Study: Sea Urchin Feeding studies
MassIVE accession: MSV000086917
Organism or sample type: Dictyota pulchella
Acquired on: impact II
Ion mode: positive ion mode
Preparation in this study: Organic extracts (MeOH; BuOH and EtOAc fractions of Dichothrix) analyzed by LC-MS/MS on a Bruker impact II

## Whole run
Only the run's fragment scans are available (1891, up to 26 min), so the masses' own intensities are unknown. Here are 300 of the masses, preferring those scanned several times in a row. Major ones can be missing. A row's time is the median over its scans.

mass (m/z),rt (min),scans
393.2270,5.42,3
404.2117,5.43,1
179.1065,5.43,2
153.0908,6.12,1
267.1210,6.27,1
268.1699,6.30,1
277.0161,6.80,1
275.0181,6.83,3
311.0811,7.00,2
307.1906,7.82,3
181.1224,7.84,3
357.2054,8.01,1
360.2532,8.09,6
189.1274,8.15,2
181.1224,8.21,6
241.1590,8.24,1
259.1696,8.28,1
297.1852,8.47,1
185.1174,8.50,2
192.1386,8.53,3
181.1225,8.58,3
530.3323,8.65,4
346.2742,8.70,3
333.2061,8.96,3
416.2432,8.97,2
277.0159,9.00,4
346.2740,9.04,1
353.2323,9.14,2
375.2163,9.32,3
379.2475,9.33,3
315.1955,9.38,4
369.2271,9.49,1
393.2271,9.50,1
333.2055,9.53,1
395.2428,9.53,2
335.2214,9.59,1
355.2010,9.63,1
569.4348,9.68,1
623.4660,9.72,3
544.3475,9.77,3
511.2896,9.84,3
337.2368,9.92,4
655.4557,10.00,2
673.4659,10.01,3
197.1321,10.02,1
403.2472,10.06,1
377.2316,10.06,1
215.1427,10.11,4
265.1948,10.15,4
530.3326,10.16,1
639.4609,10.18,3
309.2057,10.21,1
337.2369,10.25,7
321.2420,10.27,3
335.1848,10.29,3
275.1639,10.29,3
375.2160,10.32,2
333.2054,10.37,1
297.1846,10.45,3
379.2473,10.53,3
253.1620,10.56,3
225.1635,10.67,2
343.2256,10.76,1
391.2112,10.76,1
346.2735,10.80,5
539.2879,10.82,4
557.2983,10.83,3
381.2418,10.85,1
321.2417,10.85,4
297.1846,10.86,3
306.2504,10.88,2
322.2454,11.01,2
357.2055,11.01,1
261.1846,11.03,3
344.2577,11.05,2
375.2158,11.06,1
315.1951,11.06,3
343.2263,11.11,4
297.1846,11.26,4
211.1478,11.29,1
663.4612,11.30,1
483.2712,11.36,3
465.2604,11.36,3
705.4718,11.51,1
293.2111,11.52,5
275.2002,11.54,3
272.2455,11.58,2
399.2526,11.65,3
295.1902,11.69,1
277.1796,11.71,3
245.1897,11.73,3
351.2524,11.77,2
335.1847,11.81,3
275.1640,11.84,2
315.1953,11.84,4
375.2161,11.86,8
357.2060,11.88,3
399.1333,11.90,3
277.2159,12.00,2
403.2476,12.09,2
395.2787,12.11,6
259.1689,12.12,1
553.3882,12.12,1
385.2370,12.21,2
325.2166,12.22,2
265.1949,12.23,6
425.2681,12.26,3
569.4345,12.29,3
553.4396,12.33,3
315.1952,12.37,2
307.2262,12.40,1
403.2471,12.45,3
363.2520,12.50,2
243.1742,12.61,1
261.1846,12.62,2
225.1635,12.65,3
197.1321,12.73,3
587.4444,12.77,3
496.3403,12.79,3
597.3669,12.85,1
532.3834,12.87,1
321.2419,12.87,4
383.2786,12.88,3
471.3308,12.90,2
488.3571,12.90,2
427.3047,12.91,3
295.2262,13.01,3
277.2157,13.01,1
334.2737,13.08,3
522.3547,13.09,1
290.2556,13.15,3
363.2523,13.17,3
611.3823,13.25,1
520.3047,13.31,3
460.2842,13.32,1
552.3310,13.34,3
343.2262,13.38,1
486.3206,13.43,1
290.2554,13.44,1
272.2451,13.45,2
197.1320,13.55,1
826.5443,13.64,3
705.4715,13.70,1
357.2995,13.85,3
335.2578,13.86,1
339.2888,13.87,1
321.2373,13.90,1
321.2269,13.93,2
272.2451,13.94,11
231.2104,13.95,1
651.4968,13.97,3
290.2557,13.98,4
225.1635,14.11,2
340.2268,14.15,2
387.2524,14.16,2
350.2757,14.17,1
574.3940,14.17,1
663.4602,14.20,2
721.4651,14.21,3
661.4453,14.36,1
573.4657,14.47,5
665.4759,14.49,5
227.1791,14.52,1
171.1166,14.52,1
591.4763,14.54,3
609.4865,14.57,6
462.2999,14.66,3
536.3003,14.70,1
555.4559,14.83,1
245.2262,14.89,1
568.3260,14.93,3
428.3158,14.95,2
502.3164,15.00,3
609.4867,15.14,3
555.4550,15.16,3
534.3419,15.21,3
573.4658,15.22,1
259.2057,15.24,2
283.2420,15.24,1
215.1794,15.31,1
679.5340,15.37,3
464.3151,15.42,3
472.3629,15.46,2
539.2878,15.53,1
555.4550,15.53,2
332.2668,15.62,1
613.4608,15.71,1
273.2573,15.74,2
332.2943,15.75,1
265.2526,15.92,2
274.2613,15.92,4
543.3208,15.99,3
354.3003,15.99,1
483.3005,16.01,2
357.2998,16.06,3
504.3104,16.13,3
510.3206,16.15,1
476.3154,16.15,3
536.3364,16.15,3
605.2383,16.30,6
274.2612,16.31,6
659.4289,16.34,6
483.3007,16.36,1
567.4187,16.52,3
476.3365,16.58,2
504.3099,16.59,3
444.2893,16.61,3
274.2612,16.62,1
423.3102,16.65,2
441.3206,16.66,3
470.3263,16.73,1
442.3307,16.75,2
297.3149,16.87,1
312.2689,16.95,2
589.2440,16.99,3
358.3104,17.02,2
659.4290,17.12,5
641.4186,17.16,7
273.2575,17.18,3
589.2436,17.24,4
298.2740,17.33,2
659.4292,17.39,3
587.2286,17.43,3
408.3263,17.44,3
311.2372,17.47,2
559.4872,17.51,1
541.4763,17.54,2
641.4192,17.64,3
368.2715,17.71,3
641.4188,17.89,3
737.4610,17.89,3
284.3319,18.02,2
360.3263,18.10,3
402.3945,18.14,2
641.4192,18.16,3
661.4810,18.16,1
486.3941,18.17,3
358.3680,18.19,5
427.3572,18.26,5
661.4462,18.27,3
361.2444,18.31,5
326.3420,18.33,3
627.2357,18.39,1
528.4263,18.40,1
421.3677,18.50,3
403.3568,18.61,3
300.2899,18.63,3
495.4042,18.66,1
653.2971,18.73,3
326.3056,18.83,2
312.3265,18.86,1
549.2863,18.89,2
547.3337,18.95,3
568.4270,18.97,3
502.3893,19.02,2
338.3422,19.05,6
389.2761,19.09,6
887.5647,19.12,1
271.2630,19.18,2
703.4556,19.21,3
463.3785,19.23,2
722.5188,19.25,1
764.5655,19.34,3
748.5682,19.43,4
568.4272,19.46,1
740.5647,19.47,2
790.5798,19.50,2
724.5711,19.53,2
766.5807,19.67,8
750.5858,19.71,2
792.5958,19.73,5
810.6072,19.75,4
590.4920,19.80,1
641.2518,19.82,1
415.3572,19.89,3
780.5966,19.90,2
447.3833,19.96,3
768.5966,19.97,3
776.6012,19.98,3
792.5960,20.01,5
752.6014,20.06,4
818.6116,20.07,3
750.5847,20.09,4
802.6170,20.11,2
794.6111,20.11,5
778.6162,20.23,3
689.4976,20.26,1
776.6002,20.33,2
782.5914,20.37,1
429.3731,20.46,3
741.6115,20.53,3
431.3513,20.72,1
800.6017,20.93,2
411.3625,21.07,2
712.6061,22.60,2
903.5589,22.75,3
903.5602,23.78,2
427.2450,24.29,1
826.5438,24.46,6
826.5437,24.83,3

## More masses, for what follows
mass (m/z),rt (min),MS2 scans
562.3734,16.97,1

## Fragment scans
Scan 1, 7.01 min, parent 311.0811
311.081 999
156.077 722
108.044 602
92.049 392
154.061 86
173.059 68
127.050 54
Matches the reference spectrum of Sulfadimethoxine. Formula C12H14N4O4S, ion [M+H]+, structure COc1cc(NS(=O)(=O)c2ccc(N)cc2)nc(OC)n1. A positional isomer or stereoisomer could give the same spectrum.
Assigned peaks:
92.049 C6H6N+ from *c1ccc(N)cc1
108.044 C6H6NO+
127.050 C5H7N2O2+
154.061 C6H8N3O2+ from *Nc1cc(OC)nc(OC)n1
156.077 C6H10N3O2+ from *Nc1cc(OC)nc(OC)n1
311.081 C12H15N4O4S+ (precursor)

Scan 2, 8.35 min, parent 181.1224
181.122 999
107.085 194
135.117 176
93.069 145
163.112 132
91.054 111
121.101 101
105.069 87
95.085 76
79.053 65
Level 3: C11H16O2 | [M+H]+ | Dihydroactinidiolide or isomer | C12=CC(=O)OC1(C)CCCC2(C)C.
Assigned peaks:
79.053 C6H7+
91.054 C7H7+
93.069 C7H9+
95.085 C7H11+
105.069 C8H9+
107.085 C8H11+
163.112 C11H15O+
181.122 C11H17O2+ (precursor)

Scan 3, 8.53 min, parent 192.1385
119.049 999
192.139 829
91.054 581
Neutral formula C12H17NO ([M+H]+); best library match DEET, SMILES O=C(c1cccc(C)c1)N(CC)CC. A positional isomer or stereoisomer could give the same spectrum.
Assigned peaks:
91.054 C7H7+ from *c1cccc(C)c1
119.049 C8H7O+ from *C(=O)c1cccc(C)c1
192.139 C12H18NO+ (precursor)

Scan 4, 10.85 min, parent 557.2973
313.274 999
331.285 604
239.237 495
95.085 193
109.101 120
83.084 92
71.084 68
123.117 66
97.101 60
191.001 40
Tentatively the lipid SQMG 16:0 (C25H48O11S, [M+H]+). Estimated probability 0.63.
Assigned peaks:
95.085 C7H11+
97.101 C7H13+
109.101 C8H13+
123.117 C9H15+
191.001 C6H7O5S+
239.237 C16H31O+
313.274 C19H37O3+
331.285 C19H39O4+

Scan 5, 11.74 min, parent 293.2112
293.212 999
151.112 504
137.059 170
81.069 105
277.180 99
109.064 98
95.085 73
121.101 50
Ion C18H29O3+, likely [M+H]+ of C18H28O3; structure open. Estimated probability 0.88.
Assigned peaks:
81.069 C6H9+
95.085 C7H11+
109.064 C7H9O+
137.059 C8H9O2+
151.112 C10H15O+
277.180 C17H25O3+
293.212 C18H29O3+ (precursor)

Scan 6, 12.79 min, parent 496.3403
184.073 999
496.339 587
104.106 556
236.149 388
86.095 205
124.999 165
Fragments are those of a lysophosphatidylcholine. Mass fits LPC 16:0, C24H50NO7P, as [M+H]+. The spectrum gives chain length, not branching or attachment site.
Assigned peaks:
86.095 C5H12N+
104.106 C5H14NO+
124.999 C2H6O4P+
184.073 C5H15NO4P+
496.339 C24H51NO7P+ (precursor)

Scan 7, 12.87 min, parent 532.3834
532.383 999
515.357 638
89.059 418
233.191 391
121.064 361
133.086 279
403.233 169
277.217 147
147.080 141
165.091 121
[M+NH4]+ of C28H50O8, probably CC(C)(C)CC(C)(C)c1ccc(OCCOCCOCCOCCOCCOCCOCCO)cc1. Estimated probability 0.74.
Candidates for C28H50O8 [M+NH4]+, with the chance of each:
CC(C)(C)CC(C)(C)c1ccc(OCCOCCOCCOCCOCCOCCOCCO)cc1 0.74
CCCCCC(C)(C)c1ccc(OCCOCCOCCOCCOCCOCCOCCO)cc1 0.04
not listed 0.22
Assigned peaks:
121.064 C8H9O+
147.080 C10H11O+
165.091 C10H13O2+
403.233 C20H35O8+ from *c1ccc(OCCOCCOCCOCCOCCOCCOCCO)cc1
515.357 C28H51O8+
532.383 C28H54NO8+ (precursor)

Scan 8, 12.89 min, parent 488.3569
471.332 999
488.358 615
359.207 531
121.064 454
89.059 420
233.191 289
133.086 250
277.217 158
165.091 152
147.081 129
[M+NH4]+ of C26H46O7, probably CC(C)(C)CC(C)(C)c1ccc(OCCOCCOCCOCCOCCOCCO)cc1. Estimated probability 0.77. Class: Benzene and substituted derivatives.
Candidates for C26H46O7 [M+NH4]+, with the chance of each:
CC(C)(C)CC(C)(C)c1ccc(OCCOCCOCCOCCOCCOCCO)cc1 0.77
not listed 0.23
Assigned peaks:
121.064 C8H9O+
147.081 C10H11O+
165.091 C10H13O2+
471.332 C26H47O7+
488.358 C26H50NO7+ (precursor)

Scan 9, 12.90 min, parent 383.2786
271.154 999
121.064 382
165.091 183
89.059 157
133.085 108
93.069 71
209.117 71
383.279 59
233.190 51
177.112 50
[M+H]+ of C22H38O5, probably Triton X-45(n=4), CC(C)(C)CC(C)(C)c1ccc(OCCOCCOCCOCCO)cc1. Estimated probability 0.75. Class: Benzene and substituted derivatives.
Candidates for C22H38O5 [M+H]+, with the chance of each:
Triton X-45(n=4), CC(C)(C)CC(C)(C)c1ccc(OCCOCCOCCOCCO)cc1 0.75
not listed 0.25
Assigned peaks:
93.069 C7H9+
121.064 C8H9O+
165.091 C10H13O2+
209.117 C12H17O3+
233.190 C16H25O+ from *CCOc1ccc(C(C)(C)CC(C)(C)C)cc1
271.154 C14H23O5+ from *c1ccc(OCCOCCOCCOCCO)cc1
383.279 C22H39O5+ (precursor)

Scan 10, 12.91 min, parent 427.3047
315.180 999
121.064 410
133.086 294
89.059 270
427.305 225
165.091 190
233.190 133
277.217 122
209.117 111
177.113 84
[M+H]+ of C24H42O6, probably CC(C)(C)CC(C)(C)c1ccc(OCCOCCOCCOCCOCCO)cc1. Estimated probability 0.71.
Candidates for C24H42O6 [M+H]+, with the chance of each:
CC(C)(C)CC(C)(C)c1ccc(OCCOCCOCCOCCOCCO)cc1 0.71
not listed 0.29
Assigned peaks:
121.064 C8H9O+
165.091 C10H13O2+
209.117 C12H17O3+
277.217 C18H29O2+ from *CCOCCOc1ccc(C(C)(C)CC(C)(C)C)cc1
315.180 C16H27O6+ from *c1ccc(OCCOCCOCCOCCOCCO)cc1
427.305 C24H43O6+ (precursor)

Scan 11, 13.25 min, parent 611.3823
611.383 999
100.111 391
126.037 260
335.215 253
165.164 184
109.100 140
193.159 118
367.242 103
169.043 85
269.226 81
Likely CCCC(CCC(C)C1OC(=O)C(C)NC(=O)C(C(C)CC)N(C)C(=O)C2(C)CSC(=N2)C(C)NC(=O)C1(C)C)OC or a close isomer (C31H54N4O6S, [M+H]+). Estimated probability 0.73.
Assigned peaks:
100.111 C6H14N+
109.100 C8H13+
126.037 C6H8NS+
165.164 C12H21+
169.043 C7H9N2OS+
193.159 C13H21O+
269.226 C20H29+
335.215 C19H31N2OS+
611.383 C31H55N4O6S+ (precursor)

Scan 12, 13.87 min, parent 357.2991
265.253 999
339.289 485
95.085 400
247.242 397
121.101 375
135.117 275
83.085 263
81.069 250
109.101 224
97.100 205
MG 18:1, C21H40O4, [M+H]+ (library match).
Assigned peaks:
81.069 C6H9+
83.085 C6H11+
95.085 C7H11+
97.100 C7H13+
109.101 C8H13+
247.242 C18H31+
265.253 C18H33O+
339.289 C21H39O3+

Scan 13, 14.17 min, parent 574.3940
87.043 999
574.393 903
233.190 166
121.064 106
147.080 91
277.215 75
Tentatively CCCCCCCCc1ccc(OCCOCCOCCOCCOCCOCCOCCOC(C)=O)cc1 (C30H52O9, [M+NH4]+). Estimated probability 0.57.
Candidates for C30H52O9 [M+NH4]+, with the chance of each:
CCCCCCCCc1ccc(OCCOCCOCCOCCOCCOCCOCCOC(C)=O)cc1 0.57
not listed 0.43
Assigned peaks:
87.043 C4H7O2+
121.064 C8H9O+
147.080 C10H11O+
233.190 C16H25O+
277.215 C18H29O2+
574.393 C30H56NO9+ (precursor)

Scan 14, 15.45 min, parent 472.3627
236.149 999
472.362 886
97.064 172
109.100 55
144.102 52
Lipid: LDGTS 16:1 (C26H49NO6, [M+H]+). The chain is known only by its carbons and double bonds.
Assigned peaks:
97.064 C6H9O+
109.100 C8H13+
144.102 C7H14NO2+
236.149 C10H22NO5+
472.362 C26H50NO6+ (precursor)

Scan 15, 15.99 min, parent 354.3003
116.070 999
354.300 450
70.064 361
Likely N-Palmitoyl proline, CCCCCCCCCCCCCCCC(=O)N1CCCC1C(=O)O or a close isomer (C21H39NO3, [M+H]+). Estimated probability 0.78.
Assigned peaks:
116.070 C5H10NO2+
354.300 C21H40NO3+ (precursor)

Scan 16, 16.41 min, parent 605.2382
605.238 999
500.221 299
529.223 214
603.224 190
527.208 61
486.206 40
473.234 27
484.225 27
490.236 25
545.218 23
Ion C35H33N4O6+, likely [M+H]+ of C35H32N4O6; structure open.

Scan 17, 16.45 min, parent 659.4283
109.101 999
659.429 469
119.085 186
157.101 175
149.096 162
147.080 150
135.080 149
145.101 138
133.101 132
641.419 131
[M+H]+, C42H58O6, CC(=O)OC1CC(C)(C)C(=C=CC(C)=CC=CC(C)=CC=CC=C(C)C=CC=C(C)C(=O)CC23OC2(C)CC(O)CC3(C)C)C(C)(O)C1, Fucoxanthin [level 2].
Assigned peaks:
109.101 C8H13+
119.085 C9H11+
135.080 C9H11O+
147.080 C10H11O+
149.096 C10H13O+
659.429 C42H59O6+ (precursor)

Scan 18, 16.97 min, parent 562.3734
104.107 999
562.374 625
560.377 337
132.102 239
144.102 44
Likely LDGCC 22:6, CCC=CCC=CCC=CCC=CCC=CCC=CCCC(=O)OCC(O)COC(OCC[N+](C)(C)C)C(=O)[O-] or a close isomer (C32H51NO7, [M+H]+). Estimated probability 0.82.
Candidates for C32H51NO7 [M+H]+, with the chance of each:
LDGCC 22:6, CCC=CCC=CCC=CCC=CCC=CCC=CCCC(=O)OCC(O)COC(OCC[N+](C)(C)C)C(=O)[O-] 0.32
CCC=CCC=CCC=CCC=CCC=CCC=CCCC(=O)OC(CO)COC(OCC[N+](C)(C)C)C(=O)[O-] (in silico) 0.03
not listed 0.65
Assigned peaks:
104.107 C5H14NO+
132.102 C6H14NO2+
144.102 C7H14NO2+
562.374 C32H52NO7+ (precursor)

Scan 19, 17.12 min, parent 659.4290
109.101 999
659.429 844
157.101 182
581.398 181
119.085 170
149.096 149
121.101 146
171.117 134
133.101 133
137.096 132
Putatively Fucoxanthin (C42H58O6, [M+H]+): C(C=CC=C(C)C=CC=C(C)C(=O)CC12OC1(C)CC(O)CC2(C)C)=C(C)C=CC=C(C)C=C=C1C(C)(C)CC(OC(C)=O)CC1(C)O Isomers are not excluded.
Assigned peaks:
109.101 C8H13+
119.085 C9H11+
137.096 C9H13O+
149.096 C10H13O+
659.429 C42H59O6+ (precursor)

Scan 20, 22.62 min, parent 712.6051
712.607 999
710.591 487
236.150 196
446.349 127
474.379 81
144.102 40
Fragments are those of a DGTS or DGTA betaine lipid. Mass fits DGTS 32:0, C42H81NO7, as [M+H]+.
Assigned peaks:
144.102 C7H14NO2+
474.379 C26H52NO6+
712.607 C42H82NO7+ (precursor)

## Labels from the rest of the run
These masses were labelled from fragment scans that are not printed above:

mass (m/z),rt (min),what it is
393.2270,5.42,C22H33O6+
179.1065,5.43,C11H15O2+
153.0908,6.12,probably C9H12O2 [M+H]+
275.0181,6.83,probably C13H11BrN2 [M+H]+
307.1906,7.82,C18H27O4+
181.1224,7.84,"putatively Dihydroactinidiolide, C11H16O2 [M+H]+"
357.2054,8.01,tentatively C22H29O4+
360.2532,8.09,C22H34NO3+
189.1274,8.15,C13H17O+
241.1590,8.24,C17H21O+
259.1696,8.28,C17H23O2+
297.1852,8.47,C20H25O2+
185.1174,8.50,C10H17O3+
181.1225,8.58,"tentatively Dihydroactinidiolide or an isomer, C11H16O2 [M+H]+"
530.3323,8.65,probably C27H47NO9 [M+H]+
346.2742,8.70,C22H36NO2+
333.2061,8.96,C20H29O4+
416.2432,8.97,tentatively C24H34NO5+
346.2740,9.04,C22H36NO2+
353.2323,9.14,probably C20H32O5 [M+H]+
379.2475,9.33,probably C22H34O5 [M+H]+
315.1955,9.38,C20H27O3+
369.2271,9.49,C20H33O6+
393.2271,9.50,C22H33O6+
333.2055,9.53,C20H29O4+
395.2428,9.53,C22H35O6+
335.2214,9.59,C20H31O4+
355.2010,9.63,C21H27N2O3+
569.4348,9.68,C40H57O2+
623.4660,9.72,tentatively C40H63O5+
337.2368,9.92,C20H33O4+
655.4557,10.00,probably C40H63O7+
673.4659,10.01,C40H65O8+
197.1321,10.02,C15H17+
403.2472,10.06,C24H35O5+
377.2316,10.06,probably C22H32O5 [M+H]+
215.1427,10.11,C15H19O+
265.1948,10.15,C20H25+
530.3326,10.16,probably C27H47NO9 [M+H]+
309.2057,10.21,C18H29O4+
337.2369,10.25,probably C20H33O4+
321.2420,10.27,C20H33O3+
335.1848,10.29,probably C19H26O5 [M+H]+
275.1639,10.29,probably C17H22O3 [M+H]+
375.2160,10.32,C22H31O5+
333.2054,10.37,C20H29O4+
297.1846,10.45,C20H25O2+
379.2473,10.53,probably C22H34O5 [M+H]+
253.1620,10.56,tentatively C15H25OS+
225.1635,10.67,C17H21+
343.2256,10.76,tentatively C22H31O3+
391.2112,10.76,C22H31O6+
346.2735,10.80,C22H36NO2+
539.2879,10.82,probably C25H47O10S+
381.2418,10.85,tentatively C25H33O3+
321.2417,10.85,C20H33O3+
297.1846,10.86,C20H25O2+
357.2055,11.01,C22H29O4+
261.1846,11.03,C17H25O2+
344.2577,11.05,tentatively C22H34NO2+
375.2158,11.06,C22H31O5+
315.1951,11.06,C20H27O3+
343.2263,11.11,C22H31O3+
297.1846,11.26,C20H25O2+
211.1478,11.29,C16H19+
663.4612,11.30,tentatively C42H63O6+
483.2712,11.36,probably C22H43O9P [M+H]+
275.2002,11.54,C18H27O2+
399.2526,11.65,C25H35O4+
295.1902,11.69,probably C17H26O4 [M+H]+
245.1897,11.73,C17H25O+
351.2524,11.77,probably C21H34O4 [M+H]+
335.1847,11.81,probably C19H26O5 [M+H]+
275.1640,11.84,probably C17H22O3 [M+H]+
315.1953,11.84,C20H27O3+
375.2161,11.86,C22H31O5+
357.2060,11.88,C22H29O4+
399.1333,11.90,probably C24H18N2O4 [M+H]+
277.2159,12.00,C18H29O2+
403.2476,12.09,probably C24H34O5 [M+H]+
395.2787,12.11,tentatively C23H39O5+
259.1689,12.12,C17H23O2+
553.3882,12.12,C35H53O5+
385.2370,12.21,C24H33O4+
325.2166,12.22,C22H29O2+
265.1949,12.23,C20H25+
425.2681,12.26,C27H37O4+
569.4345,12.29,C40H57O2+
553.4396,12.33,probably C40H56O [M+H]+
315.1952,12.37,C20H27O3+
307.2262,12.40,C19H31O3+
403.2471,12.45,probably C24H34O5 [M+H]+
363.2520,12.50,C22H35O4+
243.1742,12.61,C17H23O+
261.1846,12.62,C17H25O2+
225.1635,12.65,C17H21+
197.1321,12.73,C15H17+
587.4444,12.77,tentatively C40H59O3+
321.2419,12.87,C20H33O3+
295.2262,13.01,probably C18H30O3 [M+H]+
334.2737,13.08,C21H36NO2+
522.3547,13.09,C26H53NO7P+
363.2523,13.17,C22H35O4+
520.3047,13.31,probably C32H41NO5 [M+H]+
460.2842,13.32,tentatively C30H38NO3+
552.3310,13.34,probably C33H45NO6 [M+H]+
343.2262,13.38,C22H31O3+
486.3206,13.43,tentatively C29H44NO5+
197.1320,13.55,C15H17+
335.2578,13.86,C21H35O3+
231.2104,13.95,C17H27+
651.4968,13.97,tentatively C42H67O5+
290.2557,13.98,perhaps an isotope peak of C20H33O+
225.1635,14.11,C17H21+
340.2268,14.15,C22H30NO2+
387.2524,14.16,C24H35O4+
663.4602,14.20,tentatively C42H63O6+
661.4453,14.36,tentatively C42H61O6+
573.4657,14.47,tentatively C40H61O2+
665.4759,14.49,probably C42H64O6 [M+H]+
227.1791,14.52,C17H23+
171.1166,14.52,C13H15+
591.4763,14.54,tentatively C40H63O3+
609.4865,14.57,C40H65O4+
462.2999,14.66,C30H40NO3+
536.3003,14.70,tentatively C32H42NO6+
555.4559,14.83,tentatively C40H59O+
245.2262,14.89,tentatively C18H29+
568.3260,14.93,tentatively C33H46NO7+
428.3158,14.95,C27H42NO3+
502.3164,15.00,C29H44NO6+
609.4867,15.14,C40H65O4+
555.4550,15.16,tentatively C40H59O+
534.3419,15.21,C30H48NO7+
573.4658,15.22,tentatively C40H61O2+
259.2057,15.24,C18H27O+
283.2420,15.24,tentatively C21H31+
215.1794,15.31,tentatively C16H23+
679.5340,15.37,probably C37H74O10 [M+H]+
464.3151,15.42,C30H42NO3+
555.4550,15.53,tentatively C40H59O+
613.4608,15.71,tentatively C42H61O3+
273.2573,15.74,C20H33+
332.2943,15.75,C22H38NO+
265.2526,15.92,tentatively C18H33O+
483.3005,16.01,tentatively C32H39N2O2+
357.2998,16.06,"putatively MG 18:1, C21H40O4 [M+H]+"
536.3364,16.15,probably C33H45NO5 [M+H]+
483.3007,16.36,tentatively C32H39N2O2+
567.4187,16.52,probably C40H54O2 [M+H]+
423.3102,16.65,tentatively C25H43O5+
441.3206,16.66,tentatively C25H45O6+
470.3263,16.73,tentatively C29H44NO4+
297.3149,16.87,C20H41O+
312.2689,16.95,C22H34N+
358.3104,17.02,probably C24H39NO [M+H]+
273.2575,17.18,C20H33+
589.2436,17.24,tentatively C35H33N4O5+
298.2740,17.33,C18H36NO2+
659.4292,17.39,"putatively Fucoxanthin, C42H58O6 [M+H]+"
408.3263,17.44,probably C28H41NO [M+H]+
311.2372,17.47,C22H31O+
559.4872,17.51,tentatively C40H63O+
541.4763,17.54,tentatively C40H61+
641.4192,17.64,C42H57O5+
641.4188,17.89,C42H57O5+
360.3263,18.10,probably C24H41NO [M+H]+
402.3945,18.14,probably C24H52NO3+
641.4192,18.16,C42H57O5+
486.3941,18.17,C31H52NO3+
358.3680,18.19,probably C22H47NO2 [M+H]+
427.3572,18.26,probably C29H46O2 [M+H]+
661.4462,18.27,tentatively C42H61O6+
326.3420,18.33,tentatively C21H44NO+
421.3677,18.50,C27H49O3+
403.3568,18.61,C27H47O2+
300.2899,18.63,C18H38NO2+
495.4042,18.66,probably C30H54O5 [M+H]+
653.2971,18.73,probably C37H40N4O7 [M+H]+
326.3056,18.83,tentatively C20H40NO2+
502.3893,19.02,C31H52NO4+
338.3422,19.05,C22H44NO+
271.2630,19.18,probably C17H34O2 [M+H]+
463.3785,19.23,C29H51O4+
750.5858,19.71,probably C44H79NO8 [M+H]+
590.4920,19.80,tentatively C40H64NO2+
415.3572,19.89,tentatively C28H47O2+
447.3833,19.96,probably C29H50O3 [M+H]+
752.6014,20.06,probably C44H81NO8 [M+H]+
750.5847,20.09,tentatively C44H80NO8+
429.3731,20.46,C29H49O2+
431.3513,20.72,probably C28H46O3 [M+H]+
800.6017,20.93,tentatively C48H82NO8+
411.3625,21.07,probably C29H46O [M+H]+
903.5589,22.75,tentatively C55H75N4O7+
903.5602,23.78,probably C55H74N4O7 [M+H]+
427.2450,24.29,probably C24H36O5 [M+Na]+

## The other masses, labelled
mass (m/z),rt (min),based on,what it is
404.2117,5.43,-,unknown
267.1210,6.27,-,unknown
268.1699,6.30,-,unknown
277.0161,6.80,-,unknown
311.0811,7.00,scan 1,"putatively Sulfadimethoxine, C12H14N4O4S [M+H]+, often an added standard"
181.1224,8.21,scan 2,"tentatively Dihydroactinidiolide or an isomer, C11H16O2 [M+H]+"
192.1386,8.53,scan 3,"putatively DEET, C12H17NO [M+H]+"
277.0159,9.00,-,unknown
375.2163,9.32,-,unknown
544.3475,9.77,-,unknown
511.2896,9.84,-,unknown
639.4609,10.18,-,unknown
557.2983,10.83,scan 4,"tentatively SQMG 16:0, C25H48O11S [M+H]+"
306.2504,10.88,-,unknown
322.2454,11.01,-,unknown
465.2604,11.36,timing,probably [M+H-H2O]+ of the molecule that gives 483.2712 (C22H43O9P)
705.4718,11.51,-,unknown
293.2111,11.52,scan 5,probably C18H28O3 [M+H]+
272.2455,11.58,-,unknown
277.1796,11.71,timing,probably [M+H-H2O]+ of the molecule that gives 295.1902 (C17H26O4)
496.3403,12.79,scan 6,"LPC 16:0, C24H50NO7P [M+H]+"
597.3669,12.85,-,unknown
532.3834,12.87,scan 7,"likely CC(C)(C)CC(C)(C)c1ccc(OCCOCCOCCOCCOCCOCCOCCO)cc1, C28H50O8 [M+NH4]+, usually a lab contaminant"
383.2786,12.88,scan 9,"likely Triton X-45(n=4), C22H38O5 [M+H]+, usually a lab contaminant"
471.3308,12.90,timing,"probably [M+H]+ of the molecule that gives 488.3571 (C26H46O7), usually a lab contaminant"
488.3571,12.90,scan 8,"likely CC(C)(C)CC(C)(C)c1ccc(OCCOCCOCCOCCOCCOCCO)cc1, C26H46O7 [M+NH4]+, usually a lab contaminant"
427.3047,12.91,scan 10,"likely CC(C)(C)CC(C)(C)c1ccc(OCCOCCOCCOCCOCCO)cc1, C24H42O6 [M+H]+, usually a lab contaminant"
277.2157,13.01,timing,probably [M+H-H2O]+ of the molecule that gives 295.2262 (C18H30O3)
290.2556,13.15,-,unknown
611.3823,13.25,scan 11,"likely CCCC(CCC(C)C1OC(=O)C(C)NC(=O)C(C(C)CC)N(C)C(=O)C2(C)CSC(=N2)C(C)NC(=O)C1(C)C)OC or an isomer, C31H54N4O6S [M+H]+"
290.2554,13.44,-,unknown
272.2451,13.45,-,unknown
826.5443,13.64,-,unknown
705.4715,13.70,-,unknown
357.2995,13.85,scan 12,"putatively MG 18:1, C21H40O4 [M+H]+"
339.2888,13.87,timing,probably [M+H-H2O]+ of the molecule that gives 357.2995 (putatively MG 18:1)
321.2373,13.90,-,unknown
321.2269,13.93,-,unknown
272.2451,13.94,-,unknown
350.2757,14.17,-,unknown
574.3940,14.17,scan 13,"tentatively CCCCCCCCc1ccc(OCCOCCOCCOCCOCCOCCOCCOC(C)=O)cc1, C30H52O9 [M+NH4]+, usually a lab contaminant"
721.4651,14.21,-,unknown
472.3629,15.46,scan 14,"LDGTS 16:1, C26H49NO6 [M+H]+"
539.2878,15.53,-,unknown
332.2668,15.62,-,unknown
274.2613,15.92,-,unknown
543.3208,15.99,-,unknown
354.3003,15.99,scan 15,"likely N-Palmitoyl proline or an isomer, C21H39NO3 [M+H]+"
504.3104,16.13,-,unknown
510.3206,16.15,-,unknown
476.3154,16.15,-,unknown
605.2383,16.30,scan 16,probably C35H32N4O6 [M+H]+
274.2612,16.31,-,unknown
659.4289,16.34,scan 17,"putatively Fucoxanthin, C42H58O6 [M+H]+"
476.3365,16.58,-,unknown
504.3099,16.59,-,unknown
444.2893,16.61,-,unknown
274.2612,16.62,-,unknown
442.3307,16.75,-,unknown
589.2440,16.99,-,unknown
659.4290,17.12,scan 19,"putatively Fucoxanthin, C42H58O6 [M+H]+"
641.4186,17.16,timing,probably [M+H-H2O]+ of the molecule that gives 659.4290 (putatively Fucoxanthin)
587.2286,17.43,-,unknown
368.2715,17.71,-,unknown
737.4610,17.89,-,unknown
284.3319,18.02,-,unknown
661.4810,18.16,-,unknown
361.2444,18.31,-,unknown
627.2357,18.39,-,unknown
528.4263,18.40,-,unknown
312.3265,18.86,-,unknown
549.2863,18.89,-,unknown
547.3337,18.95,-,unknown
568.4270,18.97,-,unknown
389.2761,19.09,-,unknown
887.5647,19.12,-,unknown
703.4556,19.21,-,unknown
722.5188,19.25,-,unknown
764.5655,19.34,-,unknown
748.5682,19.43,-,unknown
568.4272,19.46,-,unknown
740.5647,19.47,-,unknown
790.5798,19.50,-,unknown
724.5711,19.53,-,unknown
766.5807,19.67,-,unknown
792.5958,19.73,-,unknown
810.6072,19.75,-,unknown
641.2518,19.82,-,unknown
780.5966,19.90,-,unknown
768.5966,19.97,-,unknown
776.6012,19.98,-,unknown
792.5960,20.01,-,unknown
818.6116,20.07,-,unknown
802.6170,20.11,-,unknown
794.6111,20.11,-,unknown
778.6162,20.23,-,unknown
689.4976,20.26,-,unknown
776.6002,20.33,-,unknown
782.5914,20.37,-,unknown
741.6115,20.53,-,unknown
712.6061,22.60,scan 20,"DGTS 32:0, C42H81NO7 [M+H]+"
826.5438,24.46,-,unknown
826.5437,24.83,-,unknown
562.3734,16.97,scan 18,"likely LDGCC 22:6 or an isomer, C32H51NO7 [M+H]+"

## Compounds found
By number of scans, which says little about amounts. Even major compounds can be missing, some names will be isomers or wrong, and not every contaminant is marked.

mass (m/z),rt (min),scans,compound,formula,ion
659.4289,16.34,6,putatively Fucoxanthin,C42H58O6,[M+H]+
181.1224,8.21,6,tentatively Dihydroactinidiolide or an isomer,C11H16O2,[M+H]+
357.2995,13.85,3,putatively MG 18:1,C21H40O4,[M+H]+
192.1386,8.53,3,putatively DEET,C12H17NO,[M+H]+
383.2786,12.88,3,"likely Triton X-45(n=4), usually a lab contaminant",C22H38O5,[M+H]+
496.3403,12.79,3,LPC 16:0,C24H50NO7P,[M+H]+
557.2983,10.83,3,tentatively SQMG 16:0,C25H48O11S,[M+H]+
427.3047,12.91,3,"likely CC(C)(C)CC(C)(C)c1ccc(OCCOCCOCCOCCOCCO)cc1, usually a lab contaminant",C24H42O6,[M+H]+
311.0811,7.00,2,"putatively Sulfadimethoxine, often an added standard",C12H14N4O4S,[M+H]+
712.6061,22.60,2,DGTS 32:0,C42H81NO7,[M+H]+
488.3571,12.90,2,"likely CC(C)(C)CC(C)(C)c1ccc(OCCOCCOCCOCCOCCOCCO)cc1, usually a lab contaminant",C26H46O7,[M+NH4]+
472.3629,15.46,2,LDGTS 16:1,C26H49NO6,[M+H]+
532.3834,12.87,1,"likely CC(C)(C)CC(C)(C)c1ccc(OCCOCCOCCOCCOCCOCCOCCO)cc1, usually a lab contaminant",C28H50O8,[M+NH4]+
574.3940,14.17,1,"tentatively CCCCCCCCc1ccc(OCCOCCOCCOCCOCCOCCOCCOC(C)=O)cc1, usually a lab contaminant",C30H52O9,[M+NH4]+
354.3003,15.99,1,likely N-Palmitoyl proline or an isomer,C21H39NO3,[M+H]+
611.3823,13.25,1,likely CCCC(CCC(C)C1OC(=O)C(C)NC(=O)C(C(C)CC)N(C)C(=O)C2(C)CSC(=N2)C(C)NC(=O)C1(C)C)OC or an isomer,C31H54N4O6S,[M+H]+
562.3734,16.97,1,likely LDGCC 22:6 or an isomer,C32H51NO7,[M+H]+